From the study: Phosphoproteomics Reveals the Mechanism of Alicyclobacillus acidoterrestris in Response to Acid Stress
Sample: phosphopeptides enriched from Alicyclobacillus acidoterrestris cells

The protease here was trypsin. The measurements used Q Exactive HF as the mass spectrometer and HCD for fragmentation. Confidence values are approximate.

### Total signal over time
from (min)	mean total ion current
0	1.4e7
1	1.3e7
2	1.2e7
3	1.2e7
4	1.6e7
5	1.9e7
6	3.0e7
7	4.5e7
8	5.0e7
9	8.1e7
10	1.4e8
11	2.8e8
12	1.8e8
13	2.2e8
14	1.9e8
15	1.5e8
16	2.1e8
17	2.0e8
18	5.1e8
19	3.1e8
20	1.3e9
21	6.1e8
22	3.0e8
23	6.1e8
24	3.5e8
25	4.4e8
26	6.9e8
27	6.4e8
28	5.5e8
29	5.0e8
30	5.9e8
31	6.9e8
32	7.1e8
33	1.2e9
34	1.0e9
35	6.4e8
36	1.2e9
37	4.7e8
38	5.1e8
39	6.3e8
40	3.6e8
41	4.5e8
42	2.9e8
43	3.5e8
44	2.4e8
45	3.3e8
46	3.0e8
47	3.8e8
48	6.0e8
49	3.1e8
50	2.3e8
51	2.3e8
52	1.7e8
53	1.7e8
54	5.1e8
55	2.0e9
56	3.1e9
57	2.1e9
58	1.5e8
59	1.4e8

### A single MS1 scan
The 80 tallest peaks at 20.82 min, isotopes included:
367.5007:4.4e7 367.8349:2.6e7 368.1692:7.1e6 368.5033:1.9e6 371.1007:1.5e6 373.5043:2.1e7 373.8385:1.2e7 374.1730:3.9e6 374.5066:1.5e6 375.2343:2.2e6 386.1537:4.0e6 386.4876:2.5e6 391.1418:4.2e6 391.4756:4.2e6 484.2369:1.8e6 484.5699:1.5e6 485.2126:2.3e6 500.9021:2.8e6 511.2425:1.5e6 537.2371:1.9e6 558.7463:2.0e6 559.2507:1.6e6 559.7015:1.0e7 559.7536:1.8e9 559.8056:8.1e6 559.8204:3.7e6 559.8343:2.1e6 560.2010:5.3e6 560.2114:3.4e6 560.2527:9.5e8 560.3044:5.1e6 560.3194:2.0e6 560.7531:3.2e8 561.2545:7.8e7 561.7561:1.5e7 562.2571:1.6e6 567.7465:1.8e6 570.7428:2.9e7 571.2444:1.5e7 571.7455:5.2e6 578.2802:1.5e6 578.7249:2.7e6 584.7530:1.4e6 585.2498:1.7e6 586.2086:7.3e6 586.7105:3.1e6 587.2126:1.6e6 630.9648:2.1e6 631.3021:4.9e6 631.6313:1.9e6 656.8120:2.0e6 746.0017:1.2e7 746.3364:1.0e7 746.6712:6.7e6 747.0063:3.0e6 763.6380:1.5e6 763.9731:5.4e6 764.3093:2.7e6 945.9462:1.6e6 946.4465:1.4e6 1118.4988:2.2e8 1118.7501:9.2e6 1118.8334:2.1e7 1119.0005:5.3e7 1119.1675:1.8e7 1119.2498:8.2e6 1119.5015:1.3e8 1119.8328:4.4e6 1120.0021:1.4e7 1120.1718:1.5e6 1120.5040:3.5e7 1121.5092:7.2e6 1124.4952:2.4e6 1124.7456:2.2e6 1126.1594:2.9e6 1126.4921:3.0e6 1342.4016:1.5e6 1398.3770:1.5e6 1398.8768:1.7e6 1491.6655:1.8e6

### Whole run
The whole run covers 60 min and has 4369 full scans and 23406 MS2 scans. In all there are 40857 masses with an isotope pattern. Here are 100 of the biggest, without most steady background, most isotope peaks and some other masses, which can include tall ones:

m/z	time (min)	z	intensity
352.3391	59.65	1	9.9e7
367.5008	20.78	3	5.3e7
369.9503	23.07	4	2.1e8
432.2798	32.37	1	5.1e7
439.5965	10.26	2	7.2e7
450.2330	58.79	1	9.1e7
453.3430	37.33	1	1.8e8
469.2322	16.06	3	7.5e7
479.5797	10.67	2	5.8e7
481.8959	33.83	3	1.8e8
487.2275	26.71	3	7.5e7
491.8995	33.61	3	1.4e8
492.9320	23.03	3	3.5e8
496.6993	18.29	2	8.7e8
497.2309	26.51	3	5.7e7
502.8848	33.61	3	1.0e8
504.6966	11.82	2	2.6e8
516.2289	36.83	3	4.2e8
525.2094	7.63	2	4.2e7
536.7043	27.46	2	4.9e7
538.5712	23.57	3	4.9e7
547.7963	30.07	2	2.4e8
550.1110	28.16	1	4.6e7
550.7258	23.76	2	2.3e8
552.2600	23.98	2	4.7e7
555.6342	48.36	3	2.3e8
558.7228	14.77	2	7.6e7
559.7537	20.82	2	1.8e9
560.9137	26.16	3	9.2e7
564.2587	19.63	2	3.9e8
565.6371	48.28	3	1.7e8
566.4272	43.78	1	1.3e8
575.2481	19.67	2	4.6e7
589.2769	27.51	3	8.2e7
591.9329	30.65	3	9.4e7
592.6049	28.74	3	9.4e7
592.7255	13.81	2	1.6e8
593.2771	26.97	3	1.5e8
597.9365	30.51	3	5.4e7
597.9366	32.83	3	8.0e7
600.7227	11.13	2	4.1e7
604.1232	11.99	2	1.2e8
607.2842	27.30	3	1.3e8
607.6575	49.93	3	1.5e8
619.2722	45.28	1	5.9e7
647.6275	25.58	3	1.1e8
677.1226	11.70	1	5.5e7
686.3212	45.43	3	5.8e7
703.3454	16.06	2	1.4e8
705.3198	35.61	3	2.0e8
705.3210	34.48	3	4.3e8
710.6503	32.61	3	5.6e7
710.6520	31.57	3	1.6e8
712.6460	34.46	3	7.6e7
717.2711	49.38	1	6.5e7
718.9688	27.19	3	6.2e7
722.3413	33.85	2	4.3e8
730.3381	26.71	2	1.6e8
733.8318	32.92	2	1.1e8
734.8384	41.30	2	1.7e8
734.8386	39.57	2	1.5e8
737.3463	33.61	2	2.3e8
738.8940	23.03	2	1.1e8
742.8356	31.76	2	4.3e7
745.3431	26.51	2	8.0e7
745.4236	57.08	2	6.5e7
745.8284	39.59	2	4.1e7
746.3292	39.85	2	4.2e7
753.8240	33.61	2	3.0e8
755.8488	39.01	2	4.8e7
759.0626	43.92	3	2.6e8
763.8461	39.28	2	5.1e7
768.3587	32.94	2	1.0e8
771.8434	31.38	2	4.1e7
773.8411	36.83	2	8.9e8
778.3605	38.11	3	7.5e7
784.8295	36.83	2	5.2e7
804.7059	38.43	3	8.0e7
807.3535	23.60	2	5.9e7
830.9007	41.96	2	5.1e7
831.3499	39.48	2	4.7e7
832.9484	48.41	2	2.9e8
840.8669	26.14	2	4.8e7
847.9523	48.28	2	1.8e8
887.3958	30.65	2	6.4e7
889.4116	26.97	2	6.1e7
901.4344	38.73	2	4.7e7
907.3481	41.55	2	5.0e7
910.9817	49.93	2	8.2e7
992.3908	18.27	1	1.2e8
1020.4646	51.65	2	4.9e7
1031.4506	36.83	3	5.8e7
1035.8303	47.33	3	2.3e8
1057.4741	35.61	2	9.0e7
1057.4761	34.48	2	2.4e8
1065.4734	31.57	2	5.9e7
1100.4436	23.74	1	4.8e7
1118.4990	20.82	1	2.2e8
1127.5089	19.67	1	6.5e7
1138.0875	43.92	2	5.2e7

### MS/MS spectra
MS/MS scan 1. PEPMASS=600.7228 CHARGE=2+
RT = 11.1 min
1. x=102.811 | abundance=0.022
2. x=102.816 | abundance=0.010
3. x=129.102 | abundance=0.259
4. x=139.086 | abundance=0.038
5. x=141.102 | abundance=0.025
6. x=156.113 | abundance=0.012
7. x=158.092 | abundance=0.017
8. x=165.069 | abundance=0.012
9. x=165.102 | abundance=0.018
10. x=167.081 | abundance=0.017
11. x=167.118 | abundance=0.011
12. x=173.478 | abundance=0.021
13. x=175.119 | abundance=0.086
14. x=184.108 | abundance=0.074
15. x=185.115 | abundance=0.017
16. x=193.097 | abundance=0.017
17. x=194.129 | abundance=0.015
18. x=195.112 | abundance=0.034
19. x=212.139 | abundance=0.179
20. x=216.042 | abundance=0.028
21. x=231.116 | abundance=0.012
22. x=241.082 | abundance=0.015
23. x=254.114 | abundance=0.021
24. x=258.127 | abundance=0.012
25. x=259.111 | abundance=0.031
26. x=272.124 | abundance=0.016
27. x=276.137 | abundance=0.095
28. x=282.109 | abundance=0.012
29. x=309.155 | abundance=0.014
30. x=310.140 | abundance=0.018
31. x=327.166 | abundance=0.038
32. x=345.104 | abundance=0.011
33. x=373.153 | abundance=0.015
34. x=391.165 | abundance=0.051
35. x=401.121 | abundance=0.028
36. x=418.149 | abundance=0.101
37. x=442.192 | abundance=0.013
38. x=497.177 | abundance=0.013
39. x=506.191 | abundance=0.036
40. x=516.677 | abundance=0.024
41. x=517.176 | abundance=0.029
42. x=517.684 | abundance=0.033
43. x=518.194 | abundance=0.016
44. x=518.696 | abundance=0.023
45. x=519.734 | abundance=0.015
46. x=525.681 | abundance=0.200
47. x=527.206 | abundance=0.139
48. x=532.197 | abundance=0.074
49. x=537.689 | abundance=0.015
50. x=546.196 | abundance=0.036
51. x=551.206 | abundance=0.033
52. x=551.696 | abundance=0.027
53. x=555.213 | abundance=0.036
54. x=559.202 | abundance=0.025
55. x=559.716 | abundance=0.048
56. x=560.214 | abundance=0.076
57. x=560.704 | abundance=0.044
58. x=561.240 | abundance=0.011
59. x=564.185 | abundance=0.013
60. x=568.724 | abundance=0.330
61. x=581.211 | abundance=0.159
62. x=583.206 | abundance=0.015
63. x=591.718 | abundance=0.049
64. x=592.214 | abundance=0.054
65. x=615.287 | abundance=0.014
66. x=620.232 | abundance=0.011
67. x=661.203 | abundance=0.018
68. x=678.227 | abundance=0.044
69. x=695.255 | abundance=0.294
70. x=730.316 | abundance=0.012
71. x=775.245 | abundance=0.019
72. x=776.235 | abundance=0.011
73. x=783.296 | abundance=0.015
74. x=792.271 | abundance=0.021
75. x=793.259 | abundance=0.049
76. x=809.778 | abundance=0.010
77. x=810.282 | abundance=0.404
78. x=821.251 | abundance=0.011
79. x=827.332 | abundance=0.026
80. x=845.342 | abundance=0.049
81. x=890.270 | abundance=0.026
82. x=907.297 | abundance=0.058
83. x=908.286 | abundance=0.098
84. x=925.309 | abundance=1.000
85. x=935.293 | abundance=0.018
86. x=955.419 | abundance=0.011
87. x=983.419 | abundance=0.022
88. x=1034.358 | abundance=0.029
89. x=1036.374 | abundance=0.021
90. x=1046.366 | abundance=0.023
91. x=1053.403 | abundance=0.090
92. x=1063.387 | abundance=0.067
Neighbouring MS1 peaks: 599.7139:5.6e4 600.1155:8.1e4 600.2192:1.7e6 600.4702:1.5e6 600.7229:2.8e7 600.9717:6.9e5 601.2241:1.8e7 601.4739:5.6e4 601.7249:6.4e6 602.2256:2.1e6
ID: M(ox)KDDNYY(ph)R
Est. probability: 99%
From: DUF1788 domain-containing protein (K1I37_02035, A0A9E6ZHA7)
Matched peaks: y6 925.309; y5 810.282; p-CH4SO^2 568.724; y4 695.255; b2-CH4SO 212.139; y3 581.211; y7^2 527.206; y2 418.149; y6-NH3 908.286; b2 276.137; y7 1053.403; y1 175.119; y6-H2O 907.297; p-NH3^2 592.214; b3 391.165; p-H2O^2 591.718; y5-NH3 793.259; y4-NH3 678.227; b3-CH4SO 327.166; b4 506.191; b2-NH3 259.111; y2-NH3 401.121; imm(Y(ph)) 216.042; y7-NH3^2 518.696; y5-H2O 792.271; y7-NH3 1036.374; y1-NH3 158.092; b3-H2O 373.153; b6 783.296; y3-NH3 564.185; b4-CH4SO 442.192; b2-H2O 258.127; internal DDN 345.104; b5 620.232

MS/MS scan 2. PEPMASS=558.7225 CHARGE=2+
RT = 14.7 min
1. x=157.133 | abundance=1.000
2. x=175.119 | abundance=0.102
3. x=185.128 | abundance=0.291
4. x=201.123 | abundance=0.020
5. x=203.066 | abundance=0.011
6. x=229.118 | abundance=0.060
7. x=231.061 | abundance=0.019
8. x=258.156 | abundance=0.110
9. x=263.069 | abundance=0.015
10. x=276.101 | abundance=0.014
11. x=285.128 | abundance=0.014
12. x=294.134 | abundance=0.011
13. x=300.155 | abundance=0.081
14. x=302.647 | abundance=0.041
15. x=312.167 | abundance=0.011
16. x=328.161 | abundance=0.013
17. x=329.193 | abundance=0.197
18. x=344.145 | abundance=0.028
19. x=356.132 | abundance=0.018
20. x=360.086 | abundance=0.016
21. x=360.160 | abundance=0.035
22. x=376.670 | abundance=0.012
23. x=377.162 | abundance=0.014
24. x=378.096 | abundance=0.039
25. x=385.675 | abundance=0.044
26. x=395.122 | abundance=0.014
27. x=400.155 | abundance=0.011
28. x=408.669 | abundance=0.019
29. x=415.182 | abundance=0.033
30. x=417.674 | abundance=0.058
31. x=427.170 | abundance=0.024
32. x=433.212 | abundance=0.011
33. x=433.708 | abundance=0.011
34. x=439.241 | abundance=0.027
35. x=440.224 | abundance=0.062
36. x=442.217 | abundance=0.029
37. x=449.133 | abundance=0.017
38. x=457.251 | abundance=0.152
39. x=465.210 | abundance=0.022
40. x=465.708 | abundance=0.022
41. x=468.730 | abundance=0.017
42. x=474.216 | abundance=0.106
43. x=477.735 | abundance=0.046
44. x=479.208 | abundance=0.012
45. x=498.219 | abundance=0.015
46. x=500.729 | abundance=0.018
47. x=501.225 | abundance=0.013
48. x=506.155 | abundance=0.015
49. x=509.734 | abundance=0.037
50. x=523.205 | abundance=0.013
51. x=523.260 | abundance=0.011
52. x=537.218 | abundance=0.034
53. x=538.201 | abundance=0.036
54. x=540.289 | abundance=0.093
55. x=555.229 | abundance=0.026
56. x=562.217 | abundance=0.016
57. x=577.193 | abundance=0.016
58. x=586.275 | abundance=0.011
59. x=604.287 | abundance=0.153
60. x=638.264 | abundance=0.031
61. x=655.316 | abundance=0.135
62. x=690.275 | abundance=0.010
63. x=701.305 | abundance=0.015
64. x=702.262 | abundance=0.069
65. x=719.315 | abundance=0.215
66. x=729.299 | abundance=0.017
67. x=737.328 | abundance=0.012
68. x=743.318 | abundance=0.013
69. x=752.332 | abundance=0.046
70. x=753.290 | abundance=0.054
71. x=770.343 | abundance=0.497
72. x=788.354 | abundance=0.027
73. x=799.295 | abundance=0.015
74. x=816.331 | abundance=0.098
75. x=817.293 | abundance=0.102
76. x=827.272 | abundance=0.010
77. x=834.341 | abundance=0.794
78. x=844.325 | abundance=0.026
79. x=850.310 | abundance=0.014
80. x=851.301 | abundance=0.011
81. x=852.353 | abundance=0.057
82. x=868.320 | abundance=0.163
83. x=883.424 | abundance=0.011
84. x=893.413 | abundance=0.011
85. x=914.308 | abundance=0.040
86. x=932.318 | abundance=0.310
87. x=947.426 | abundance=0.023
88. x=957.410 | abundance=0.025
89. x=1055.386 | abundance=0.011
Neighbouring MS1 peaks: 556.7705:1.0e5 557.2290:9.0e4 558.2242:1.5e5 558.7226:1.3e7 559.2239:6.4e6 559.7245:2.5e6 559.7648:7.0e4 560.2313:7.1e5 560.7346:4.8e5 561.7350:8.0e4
ID: ALDDM(ox)QAT(ph)R
Est. probability: 99%
From: Uncharacterized protein (K1I37_10870, T0BEJ3)
Matched peaks: a2 157.133; y7-H3PO4 834.341; y7 932.318; b2 185.128; y6-H3PO4 719.315; y3-H3PO4 329.193; y7-CH4SO 868.320; y5-H3PO4 604.287; y4-H3PO4 457.251; y2-H3PO4 258.156; y8-H3PO4^2 474.216; y1 175.119; y6 817.293; b3 300.155; y5 702.262; internal LD 229.118; y7-H3PO4^2 417.674; y6-CH4SO 753.290; y5-H3PO4^2 302.647; y7-H2O 914.308; internal DDM(ox) 378.096; p-H3PO4^2 509.734; y4-NH3 538.201; y6-H3PO4^2 360.160; y4-H2O 537.218; b4 415.182; y5-CH4SO 638.264; internal LDD 344.145; y4 555.229; y3 427.170; y8-H3PO4 947.426; internal LD-CO 201.123; internal DD 231.061; y2 356.132; b5 562.217; b5-CH4SO 498.219; internal DDM(ox)Q 506.155; internal DM(ox) 263.069; internal M(ox)Q 276.101; y8^2 523.205; internal DD-CO 203.066; b6 690.275

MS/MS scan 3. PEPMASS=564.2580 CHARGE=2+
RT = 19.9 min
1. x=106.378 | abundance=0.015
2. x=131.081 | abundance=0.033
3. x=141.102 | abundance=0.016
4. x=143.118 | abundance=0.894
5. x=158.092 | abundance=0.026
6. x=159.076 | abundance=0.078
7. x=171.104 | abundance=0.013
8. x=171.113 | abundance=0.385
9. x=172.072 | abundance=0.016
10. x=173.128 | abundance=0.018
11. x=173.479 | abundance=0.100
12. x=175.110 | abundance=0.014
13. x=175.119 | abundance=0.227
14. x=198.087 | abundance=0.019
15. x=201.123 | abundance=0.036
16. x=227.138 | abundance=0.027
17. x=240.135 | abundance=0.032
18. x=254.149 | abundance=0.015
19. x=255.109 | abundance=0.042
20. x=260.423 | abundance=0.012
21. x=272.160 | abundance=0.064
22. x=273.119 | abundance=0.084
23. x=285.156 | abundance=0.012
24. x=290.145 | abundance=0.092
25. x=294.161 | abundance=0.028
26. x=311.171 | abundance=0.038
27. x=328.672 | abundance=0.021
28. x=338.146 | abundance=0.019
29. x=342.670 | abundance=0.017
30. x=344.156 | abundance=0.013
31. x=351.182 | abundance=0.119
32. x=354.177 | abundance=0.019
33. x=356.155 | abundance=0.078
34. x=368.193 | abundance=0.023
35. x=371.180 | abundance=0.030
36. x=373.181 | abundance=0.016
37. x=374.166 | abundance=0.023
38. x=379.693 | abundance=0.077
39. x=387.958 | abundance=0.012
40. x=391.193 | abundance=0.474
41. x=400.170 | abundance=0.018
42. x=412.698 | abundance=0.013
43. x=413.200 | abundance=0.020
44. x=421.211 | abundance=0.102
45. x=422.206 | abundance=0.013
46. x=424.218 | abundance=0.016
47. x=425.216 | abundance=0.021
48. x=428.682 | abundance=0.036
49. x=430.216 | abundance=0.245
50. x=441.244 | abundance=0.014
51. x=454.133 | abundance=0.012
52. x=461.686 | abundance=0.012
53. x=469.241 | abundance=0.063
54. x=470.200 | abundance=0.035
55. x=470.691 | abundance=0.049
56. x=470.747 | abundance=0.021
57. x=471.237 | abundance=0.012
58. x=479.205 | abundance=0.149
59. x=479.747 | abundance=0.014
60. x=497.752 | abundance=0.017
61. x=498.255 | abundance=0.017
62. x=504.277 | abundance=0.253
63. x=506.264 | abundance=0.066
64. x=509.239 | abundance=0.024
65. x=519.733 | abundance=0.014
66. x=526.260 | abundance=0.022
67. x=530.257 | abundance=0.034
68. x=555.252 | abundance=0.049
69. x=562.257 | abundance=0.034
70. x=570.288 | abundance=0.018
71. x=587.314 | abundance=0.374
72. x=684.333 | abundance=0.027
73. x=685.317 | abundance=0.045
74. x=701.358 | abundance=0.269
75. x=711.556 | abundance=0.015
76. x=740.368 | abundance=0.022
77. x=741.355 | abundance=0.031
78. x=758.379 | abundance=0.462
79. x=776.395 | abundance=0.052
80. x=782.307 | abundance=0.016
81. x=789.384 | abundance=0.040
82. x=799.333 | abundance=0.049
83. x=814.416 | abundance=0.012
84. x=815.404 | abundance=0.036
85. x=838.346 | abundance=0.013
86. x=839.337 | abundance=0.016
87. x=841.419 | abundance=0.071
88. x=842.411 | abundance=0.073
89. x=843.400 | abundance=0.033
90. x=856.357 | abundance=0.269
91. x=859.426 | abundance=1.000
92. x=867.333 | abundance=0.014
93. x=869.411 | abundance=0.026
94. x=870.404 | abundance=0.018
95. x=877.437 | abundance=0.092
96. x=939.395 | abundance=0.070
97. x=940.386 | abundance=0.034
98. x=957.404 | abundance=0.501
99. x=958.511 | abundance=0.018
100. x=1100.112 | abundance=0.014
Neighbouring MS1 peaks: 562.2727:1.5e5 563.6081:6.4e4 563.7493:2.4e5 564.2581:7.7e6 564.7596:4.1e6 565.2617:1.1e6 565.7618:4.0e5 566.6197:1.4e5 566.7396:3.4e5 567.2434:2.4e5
ID: AVTGNT(ph)ITDR
Est. probability: 99%
From: Serine/threonine-protein kinase PrkC (pknB, T0DQ25)
Matched peaks: y8-H3PO4 859.426; a2 143.118; y8 957.404; y3 391.193; y7-H3PO4 758.379; b2 171.113; y5-H3PO4 587.314; y6-H3PO4 701.358; y7 856.357; y4 504.277; y8-H3PO4^2 430.216; y1 175.119; y8^2 479.205; y6-H3PO4^2 351.182; y2 290.145; y2-NH3 273.119; internal TG 159.076; y7-H3PO4^2 379.693; y8-H2O 939.395; b3 272.160; p-H2O^2 555.252; y6 799.333; y8-NH3^2 470.691; b4-H2O 311.171; internal VT 201.123; y7^2 428.682; y8-H2O^2 470.200; internal TG-CO 131.081; y5-H3PO4^2 294.161; y1-NH3 158.092; y3-NH3 374.166; b6-H3PO4 526.260; b5-H2O 425.216; y6^2 400.170; internal VT-CO 173.128; internal GN 172.072; y3-H2O 373.181; y6-NH3 782.307; b3-H2O 254.149; y9-H2O^2 519.733; y9-H3PO4^2 479.747; y7-H2O 838.346; internal TGNT(ph) 454.133

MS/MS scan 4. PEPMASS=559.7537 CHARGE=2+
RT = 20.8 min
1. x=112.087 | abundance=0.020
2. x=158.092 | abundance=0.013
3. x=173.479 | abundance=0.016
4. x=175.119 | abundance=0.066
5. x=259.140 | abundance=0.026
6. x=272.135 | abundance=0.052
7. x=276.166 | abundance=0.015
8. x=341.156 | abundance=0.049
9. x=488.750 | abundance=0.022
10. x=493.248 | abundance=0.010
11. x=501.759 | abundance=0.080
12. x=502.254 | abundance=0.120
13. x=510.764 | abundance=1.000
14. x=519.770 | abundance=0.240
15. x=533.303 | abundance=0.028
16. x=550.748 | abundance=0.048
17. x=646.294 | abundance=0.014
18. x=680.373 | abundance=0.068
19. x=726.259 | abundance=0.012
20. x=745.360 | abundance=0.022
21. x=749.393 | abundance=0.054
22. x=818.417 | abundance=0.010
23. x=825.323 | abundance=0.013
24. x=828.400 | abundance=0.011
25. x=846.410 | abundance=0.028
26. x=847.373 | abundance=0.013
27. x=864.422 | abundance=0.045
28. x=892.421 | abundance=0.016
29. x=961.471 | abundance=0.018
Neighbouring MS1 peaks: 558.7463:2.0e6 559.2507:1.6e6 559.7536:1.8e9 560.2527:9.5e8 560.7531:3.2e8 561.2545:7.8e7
ID: RDS(ph)FGTVTR
Est. probability: 99%
From: Glutamate dehydrogenase (K1I37_11855, A0A9E6ZUS2)
Matched peaks: p-H3PO4^2 510.764; y6 680.373; y1 175.119; y7-H3PO4 749.393; b2 272.135; b3-H3PO4 341.156; p-H2O^2 550.748; y8-H3PO4 864.422; y5 533.303; b8-H3PO4 846.410; y2-NH3 259.140; b7-H3PO4 745.360; imm(R-NH3) 112.087; y2 276.166; b6-H3PO4 646.294; y1-NH3 158.092; y7 847.373; b7-H2O 825.323; b6-H2O 726.259

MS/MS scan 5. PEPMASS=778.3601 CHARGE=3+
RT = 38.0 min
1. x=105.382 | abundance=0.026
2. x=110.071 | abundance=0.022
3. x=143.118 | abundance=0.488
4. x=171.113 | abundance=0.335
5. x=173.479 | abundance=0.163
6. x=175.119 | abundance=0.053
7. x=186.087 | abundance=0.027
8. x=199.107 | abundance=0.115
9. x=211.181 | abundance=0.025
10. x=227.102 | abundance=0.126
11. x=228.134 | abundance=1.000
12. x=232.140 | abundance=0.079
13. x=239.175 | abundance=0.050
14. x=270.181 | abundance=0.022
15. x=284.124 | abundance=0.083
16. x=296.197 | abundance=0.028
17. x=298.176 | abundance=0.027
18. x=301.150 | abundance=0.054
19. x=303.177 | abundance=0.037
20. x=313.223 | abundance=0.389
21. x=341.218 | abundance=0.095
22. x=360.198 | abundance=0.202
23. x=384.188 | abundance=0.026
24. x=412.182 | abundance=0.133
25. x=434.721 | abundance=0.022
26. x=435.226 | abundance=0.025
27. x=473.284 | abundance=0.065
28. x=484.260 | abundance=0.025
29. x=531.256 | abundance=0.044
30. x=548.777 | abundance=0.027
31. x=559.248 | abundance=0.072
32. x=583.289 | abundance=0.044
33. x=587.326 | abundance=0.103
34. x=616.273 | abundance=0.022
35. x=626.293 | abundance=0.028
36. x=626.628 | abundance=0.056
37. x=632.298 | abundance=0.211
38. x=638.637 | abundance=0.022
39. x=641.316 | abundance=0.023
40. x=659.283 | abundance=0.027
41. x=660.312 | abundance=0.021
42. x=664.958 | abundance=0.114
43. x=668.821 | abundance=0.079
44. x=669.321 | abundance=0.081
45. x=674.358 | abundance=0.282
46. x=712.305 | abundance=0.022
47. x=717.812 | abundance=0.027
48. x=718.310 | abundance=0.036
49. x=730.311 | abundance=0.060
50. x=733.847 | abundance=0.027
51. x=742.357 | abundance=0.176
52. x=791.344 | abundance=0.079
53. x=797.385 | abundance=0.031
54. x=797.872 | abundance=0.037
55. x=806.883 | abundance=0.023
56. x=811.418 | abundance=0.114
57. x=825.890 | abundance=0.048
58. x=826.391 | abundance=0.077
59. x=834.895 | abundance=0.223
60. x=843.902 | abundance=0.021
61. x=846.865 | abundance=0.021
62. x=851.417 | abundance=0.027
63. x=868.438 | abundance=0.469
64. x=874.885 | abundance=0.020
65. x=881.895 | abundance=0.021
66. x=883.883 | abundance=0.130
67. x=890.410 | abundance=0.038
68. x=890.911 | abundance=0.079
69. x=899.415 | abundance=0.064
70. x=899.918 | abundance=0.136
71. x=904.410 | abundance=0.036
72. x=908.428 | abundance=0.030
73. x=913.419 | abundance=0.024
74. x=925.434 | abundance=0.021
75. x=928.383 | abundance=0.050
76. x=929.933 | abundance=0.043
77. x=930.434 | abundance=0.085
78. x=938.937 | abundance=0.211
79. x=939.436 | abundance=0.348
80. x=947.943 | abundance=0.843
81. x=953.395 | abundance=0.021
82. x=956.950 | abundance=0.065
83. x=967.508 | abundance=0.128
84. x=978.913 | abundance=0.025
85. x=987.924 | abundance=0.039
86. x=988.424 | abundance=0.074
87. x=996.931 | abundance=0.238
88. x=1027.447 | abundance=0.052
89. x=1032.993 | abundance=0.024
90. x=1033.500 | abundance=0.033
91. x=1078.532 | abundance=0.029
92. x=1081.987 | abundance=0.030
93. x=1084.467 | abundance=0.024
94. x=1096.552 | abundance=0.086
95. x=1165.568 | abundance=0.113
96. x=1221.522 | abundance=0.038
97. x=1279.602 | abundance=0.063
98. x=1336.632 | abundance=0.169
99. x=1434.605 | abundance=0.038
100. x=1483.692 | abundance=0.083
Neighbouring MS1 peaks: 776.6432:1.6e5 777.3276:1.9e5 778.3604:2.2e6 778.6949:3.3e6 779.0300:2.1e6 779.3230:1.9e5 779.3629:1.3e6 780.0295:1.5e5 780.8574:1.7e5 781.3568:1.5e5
ID: AVGLPEGQFGNS(ph)EVGHSNIGAGR
Est. probability: 99%
From: 2,3-bisphosphoglycerate-independent phosphoglycerate mutase (gpmI, T0D0V9)
Matched peaks: b3 228.134; y19-H3PO4^2 947.943; a2 143.118; y9 868.438; a4 313.223; b2 171.113; y7 674.358; y19^2 996.931; y17-H3PO4^2 834.895; y4 360.198; y15-H3PO4^2 742.357; y14-H3PO4 1336.632; y18-H3PO4^2 iso1 899.918; internal PEGQ 412.182; y17^2 883.883; y10 967.508; internal PE 227.102; internal PE-CO 199.107; y8 811.418; y12-H3PO4 1165.568; y6 587.326; b4 341.218; y11 1096.552; y15-H3PO4 1483.692; internal PEG 284.124; y14-H3PO4^2 iso1 669.321; y15^2 791.344; y2 232.140; y14-H3PO4^2 668.821; y19-NH3^2 988.424; internal PEGQF 559.248; y5 473.284; y18-H3PO4^2 899.415; y13-H3PO4 1279.602; y1 175.119; y12-H3PO4^2 583.289; y19-H2O^2 987.924; y14 1434.605; y3 303.177; y14^2 iso1 718.310; y21-H3PO4^2 iso1 1033.500; y21^2 1081.987; y11-H2O 1078.532; y11^2 548.777; y9-NH3 851.417; internal GQ 186.087; y14^2 717.812; y10^2 484.260; y21-H3PO4^2 1032.993; imm(H) 110.071; y9^2 434.721; internal VGL 270.181; internal PEGQFG 616.273; y16-NH3^2 846.865; y17-H2O^2 874.885

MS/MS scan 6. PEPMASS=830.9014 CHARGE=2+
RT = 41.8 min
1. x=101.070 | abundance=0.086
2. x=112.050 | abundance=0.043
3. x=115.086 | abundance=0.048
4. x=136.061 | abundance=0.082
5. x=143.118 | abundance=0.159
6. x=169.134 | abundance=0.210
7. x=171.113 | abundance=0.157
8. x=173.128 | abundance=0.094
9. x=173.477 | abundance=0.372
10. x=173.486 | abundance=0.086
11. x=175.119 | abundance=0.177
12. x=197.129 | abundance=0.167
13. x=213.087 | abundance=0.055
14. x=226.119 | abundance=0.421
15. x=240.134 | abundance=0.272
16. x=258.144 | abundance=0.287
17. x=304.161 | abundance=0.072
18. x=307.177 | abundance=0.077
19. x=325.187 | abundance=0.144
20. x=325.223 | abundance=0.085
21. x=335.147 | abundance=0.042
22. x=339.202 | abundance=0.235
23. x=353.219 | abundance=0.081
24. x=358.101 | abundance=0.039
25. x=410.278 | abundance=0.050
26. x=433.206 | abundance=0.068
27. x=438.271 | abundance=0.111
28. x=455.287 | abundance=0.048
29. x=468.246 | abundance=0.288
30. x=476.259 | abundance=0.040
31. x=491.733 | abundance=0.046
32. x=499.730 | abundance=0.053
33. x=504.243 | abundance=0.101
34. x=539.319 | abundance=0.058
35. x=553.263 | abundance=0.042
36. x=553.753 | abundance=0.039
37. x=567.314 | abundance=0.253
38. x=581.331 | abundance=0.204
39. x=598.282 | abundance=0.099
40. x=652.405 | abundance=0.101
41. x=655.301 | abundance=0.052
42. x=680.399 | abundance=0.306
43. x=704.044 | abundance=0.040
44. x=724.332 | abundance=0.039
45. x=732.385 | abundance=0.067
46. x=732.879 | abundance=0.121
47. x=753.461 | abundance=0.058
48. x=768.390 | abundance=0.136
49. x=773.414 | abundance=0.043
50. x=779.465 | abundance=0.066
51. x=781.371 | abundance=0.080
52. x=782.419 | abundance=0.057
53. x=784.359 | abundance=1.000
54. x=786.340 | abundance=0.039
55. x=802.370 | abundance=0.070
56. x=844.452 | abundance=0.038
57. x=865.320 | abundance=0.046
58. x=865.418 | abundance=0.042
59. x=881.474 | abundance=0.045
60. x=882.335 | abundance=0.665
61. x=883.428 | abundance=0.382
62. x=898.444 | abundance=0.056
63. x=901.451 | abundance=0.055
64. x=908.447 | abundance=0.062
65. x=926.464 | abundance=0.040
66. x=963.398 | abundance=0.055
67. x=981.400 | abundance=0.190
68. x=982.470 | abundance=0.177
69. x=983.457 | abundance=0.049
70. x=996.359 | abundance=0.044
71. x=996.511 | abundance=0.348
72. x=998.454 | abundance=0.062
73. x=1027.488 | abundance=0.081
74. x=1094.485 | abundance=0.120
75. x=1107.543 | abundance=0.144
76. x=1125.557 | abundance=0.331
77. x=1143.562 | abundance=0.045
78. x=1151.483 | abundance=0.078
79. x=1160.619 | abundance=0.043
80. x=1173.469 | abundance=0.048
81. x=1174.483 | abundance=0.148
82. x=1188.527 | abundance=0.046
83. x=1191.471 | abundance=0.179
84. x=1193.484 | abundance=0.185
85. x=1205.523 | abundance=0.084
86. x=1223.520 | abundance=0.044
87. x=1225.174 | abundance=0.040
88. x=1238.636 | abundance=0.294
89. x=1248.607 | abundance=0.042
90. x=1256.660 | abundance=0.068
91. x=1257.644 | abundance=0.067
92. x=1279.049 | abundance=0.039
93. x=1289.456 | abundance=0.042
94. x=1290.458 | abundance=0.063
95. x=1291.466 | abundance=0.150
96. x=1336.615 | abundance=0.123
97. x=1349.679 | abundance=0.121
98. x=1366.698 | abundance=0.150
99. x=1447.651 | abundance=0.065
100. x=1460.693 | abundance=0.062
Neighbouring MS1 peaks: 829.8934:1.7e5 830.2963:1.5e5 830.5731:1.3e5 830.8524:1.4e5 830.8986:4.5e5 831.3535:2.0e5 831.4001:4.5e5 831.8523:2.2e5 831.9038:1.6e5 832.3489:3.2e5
ID: VPQLEIVPNS(ph)AEER
Est. probability: 99%
From: Alpha-S1-casein (CSN1S1, P02662, Bos taurus), a common contaminant
Matched peaks: y7-H3PO4 784.359; y7 882.335; internal PQ 226.119; y8-H3PO4 883.428; y9-H3PO4 996.511; y10-H3PO4 1125.557; b6 680.399; y11-H3PO4 1238.636; internal PQLE 468.246; b5 567.314; internal PQL 339.202; a2 169.134; internal PQLEI 581.331; y8 981.400; y1 175.119; b2 197.129; y12-H3PO4 1366.698; b3 325.187; y11 1336.615; y9 1094.485; b4 438.271; y4 504.243; a6 652.405; imm(Q) 101.070; y10-H2O 1205.523; y13^2 781.371; b3-H2O 307.177; y2 304.161; y3 433.206; y13-H3PO4^2 732.385; b7 779.465; y12-NH3 1447.651; a5 539.319; y8-H2O 963.398; a4 410.278; internal LEIV 455.287; y10 1223.520; y12-NH3^2 724.332

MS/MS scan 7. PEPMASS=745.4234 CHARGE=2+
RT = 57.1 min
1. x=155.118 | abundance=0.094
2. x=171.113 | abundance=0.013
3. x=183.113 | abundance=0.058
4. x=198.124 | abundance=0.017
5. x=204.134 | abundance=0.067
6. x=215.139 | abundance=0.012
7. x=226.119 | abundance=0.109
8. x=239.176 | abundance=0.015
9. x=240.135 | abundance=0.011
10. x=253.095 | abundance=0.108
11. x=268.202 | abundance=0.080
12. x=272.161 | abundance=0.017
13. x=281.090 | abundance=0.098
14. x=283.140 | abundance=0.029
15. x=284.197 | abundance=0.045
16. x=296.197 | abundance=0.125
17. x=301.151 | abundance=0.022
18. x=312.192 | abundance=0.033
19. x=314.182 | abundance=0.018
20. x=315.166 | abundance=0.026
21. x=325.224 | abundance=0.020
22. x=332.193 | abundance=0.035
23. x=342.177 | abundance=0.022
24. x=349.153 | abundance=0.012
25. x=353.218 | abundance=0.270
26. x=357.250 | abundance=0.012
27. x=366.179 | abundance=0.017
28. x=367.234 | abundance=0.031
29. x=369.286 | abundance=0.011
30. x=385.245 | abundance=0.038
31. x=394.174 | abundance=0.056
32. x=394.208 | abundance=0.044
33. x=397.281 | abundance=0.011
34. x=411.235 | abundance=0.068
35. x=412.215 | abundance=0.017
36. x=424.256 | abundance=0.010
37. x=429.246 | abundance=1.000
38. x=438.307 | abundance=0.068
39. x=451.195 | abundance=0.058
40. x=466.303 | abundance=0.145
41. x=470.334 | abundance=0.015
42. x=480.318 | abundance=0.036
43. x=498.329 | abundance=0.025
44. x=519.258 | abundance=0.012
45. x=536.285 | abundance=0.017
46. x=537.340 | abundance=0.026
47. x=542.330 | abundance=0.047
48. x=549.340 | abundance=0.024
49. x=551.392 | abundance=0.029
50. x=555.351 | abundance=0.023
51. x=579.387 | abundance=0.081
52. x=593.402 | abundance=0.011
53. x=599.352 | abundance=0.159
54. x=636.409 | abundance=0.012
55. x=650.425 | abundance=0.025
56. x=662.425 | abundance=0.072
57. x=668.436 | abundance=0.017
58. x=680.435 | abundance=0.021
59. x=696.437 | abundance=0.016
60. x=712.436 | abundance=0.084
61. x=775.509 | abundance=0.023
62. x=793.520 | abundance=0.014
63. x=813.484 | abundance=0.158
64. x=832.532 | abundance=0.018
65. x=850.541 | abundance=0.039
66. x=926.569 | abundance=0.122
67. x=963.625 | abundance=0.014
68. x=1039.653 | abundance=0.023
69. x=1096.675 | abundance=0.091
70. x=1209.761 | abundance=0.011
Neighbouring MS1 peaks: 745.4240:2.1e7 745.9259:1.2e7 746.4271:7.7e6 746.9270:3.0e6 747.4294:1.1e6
ID: S(ph)ILGLLTLGIPQGK
Est. probability: 99%
From: Phosphocarrier protein HPr (K1I37_20260, T0DTB2)
Matched peaks: y4 429.246; b4-H3PO4 353.218; y6 599.352; y8 813.484; b5-H3PO4 466.303; b3-H3PO4 296.197; y9 926.569; internal PQ 226.119; a2 253.095; b2 281.090; y11 1096.675; y7 712.436; b6-H3PO4 579.387; y4-H2O 411.235; y2 204.134; b2-H3PO4 183.113; b4 451.195; b3 394.174; y5 542.330; internal ILG 284.197; b9-H3PO4 850.541; internal GLLT 385.245; y3 332.193; internal PQG 283.140; y3-NH3 315.166; y10 1039.653; b7-H3PO4 680.435; y3-H2O 314.182; internal PQ-CO 198.124; internal TLG 272.161; a3 366.179; y4-NH3 412.215; p-H3PO4^2 696.437; b10-H3PO4 963.625; b8-H3PO4 793.520; internal LG 171.113; internal LT 215.139; internal ILGL 397.281; y12 1209.761

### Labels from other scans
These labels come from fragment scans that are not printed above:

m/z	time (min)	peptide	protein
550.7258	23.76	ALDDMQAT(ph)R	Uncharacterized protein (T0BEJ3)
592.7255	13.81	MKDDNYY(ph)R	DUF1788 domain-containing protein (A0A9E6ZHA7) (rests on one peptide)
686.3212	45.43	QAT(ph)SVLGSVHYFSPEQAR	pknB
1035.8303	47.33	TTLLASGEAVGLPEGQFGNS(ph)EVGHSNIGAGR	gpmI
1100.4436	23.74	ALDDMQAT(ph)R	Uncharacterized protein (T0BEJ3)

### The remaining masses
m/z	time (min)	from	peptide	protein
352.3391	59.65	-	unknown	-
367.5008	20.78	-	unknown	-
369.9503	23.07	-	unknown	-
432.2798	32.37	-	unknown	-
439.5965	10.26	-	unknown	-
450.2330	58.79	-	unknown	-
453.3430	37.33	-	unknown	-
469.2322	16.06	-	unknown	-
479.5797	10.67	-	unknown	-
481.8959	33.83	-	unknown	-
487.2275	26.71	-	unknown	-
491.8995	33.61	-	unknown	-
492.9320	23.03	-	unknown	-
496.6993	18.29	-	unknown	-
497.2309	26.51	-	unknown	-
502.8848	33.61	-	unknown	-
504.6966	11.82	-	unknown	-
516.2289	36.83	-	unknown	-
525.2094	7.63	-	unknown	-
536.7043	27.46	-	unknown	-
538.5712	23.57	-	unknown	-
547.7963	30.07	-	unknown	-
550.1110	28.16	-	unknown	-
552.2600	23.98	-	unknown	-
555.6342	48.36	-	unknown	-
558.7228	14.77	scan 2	ALDDM(ox)QAT(ph)R	Uncharacterized protein (T0BEJ3)
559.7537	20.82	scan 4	RDS(ph)FGTVTR	Glutamate dehydrogenase (A0A9E6ZUS2)
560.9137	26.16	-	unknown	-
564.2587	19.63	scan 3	AVTGNT(ph)ITDR	pknB
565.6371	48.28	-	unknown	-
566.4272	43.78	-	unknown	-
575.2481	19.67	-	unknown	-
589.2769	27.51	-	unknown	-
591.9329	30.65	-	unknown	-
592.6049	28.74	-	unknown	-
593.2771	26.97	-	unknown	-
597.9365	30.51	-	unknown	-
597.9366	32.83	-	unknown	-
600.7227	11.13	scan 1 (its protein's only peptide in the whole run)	M(ox)KDDNYY(ph)R	DUF1788 domain-containing protein (A0A9E6ZHA7) (rests on one peptide)
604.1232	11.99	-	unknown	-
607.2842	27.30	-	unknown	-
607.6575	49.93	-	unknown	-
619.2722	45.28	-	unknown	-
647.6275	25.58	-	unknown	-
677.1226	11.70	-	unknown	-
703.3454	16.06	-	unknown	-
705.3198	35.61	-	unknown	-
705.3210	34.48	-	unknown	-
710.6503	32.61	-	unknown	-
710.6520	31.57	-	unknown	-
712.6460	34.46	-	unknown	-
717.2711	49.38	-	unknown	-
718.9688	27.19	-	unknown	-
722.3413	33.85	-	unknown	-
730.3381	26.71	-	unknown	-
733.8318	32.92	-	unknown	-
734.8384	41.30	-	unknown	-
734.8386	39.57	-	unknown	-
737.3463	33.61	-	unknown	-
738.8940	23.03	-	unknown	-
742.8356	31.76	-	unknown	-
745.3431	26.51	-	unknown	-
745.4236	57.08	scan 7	S(ph)ILGLLTLGIPQGK	Phosphocarrier protein HPr (T0DTB2)
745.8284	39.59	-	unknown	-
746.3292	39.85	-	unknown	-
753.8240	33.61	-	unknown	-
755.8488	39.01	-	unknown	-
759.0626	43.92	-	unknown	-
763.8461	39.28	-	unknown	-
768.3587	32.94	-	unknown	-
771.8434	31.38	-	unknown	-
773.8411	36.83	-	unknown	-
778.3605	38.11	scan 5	AVGLPEGQFGNS(ph)EVGHSNIGAGR	gpmI
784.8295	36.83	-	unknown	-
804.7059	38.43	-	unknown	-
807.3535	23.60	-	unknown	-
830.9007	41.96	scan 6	VPQLEIVPNS(ph)AEER	CSN1S1 of Bos taurus, a contaminant
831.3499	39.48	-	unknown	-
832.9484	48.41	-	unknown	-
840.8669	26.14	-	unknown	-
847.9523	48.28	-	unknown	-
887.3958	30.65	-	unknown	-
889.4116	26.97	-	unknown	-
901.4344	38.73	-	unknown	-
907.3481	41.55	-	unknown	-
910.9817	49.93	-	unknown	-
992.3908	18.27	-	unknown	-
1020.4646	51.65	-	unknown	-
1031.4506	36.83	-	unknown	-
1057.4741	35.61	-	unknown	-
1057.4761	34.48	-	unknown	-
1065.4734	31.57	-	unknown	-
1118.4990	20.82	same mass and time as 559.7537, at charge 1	RDS(ph)FGTVTR	Glutamate dehydrogenase (A0A9E6ZUS2)
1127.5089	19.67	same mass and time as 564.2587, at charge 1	AVTGNT(ph)ITDR	pknB
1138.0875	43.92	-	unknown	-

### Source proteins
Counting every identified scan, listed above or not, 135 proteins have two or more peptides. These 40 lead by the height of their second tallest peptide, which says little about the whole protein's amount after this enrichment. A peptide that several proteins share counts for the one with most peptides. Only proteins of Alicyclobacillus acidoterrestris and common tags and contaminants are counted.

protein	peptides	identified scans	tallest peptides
2,3-bisphosphoglycerate-independent phosphoglycerate mutase (gpmI, T0D0V9)	15	34	2.3e8 7.5e7 2.8e7
Serine/threonine-protein kinase PrkC (pknB, T0DQ25)	8	39	3.9e8 5.8e7 2.7e6
Glutamate dehydrogenase (K1I37_11855, A0A9E6ZUS2)	3	31	1.8e9 3.2e7 5.3e5
Elongation factor Tu (tuf, T0D867)	25	48	9.4e6 8.9e6 5.4e6
Phosphocarrier protein HPr (K1I37_20260, T0DTB2)	3	3	6.5e7 8.3e6 2.1e6
Small ribosomal subunit protein uS8 (rpsH, T0BPB2)	5	7	7.9e6 6.5e6 3.3e6
cysteine desulfurase (K1I37_09000, T0BT78)	3	5	6.2e6 6.1e6 6.3e5
Alpha-S1-casein (CSN1S1, P02662, Bos taurus), a common contaminant	4	11	5.1e7 4.8e6 8.6e5
Nucleoside diphosphate kinase (ndk, A0A9E6ZJF5)	5	15	8.6e6 3.7e6 3.3e6
Kynurenine formamidase (K1I37_19470, T0BS67)	2	6	6.0e6 3.7e6
Large ribosomal subunit protein bL12 (rplL, T0BZS6)	5	8	5.6e6 2.9e6 7.0e5
Methyl-accepting chemotaxis protein (K1I37_16155, T0BDN8)	2	4	3.7e6 2.4e6
Small ribosomal subunit protein uS2 (rpsB, T0D3P8)	8	12	8.1e6 2.3e6 1.2e6
Large ribosomal subunit protein uL14 (rplN, T0D825)	6	12	1.1e7 2.3e6 2.1e6
Cysteine synthase (cysK, A0A9E6ZHN1)	5	9	3.3e6 1.9e6 1.6e6
Transketolase (tkt, T0BI13)	4	7	2.4e6 1.9e6 9.5e5
Large ribosomal subunit protein uL22 (rplV, T0D2Q6)	5	8	4.7e6 1.8e6 1.5e6
Co-chaperonin GroES (groES, T0BUU2)	4	4	2.0e6 1.8e6 5.9e5
Large ribosomal subunit protein bL21 (rplU, T0BY32)	4	5	2.4e6 1.7e6 1.5e6
Cell division protein FtsZ (ftsZ, T0DPX5)	3	3	2.1e6 1.7e6 6.3e5
Uncharacterized protein (K1I37_10870, T0BEJ3)	4	14	2.3e8 1.5e6 1.2e6
Protein-arginine kinase (mcsB, T0D2S9)	10	13	7.3e6 1.5e6 1.2e6
Decarboxylating 6-phosphogluconate dehydrogenase (gnd, T0CYB3)	9	16	2.2e6 1.3e6 7.8e5
Big-1 domain-containing protein (K1I37_02990, A0A9E6ZI39)	5	9	1.7e6 1.3e6 1.2e6
Inosine-5'-monophosphate dehydrogenase (guaB, A0A9E6ZJ65)	5	7	2.8e6 1.3e6 7.1e5
ATP synthase subunit alpha (atpA, T0BNG2)	5	10	1.9e7 1.2e6 1.2e6
Fructose-6-phosphate aldolase (fsa, T0DT74)	3	4	1.6e6 1.2e6 0
Small ribosomal subunit protein uS3 (rpsC, T0BPA8)	8	15	1.6e6 1.1e6 1.1e6
Chaperonin GroEL (groL, T0BTI8)	8	9	2.0e6 1.1e6 8.6e5
Small ribosomal subunit protein uS5 (rpsE, T0D831)	5	6	2.9e6 1.1e6 4.1e5
Small ribosomal subunit protein uS9 (rpsI, T0D2S4)	3	6	2.9e6 1.1e6 6.3e5
S1 domain-containing RNA-binding protein (K1I37_01405, T0CKY8)	4	5	2.2e6 1.1e6 7.7e5
S-adenosylmethionine synthase (metK, T0BRG5)	4	4	1.3e6 1.1e6 5.7e5
Acyl-CoA dehydrogenase family protein (K1I37_18430, T0CJG8)	2	3	2.7e6 1.1e6
Alkaline shock response membrane anchor protein AmaP (amaP, T0DC60)	2	3	3.8e6 1.1e6
Glyceraldehyde-3-phosphate dehydrogenase (gap, T0BM94)	5	5	1.1e6 1.0e6 5.8e5
DUF262 domain-containing protein (K1I37_01985, T0BUJ6)	4	5	2.1e6 9.6e5 2.8e5
Transcriptional regulator CtsR (K1I37_01520, T0BZQ4)	4	6	4.8e6 9.5e5 8.1e5
Dipeptide ABC transporter ATP-binding protein (K1I37_08295, T0D9T0)	2	2	1.1e6 8.9e5
Elongation factor G (fusA, T0BZT0)	6	6	1.1e6 8.8e5 5.0e5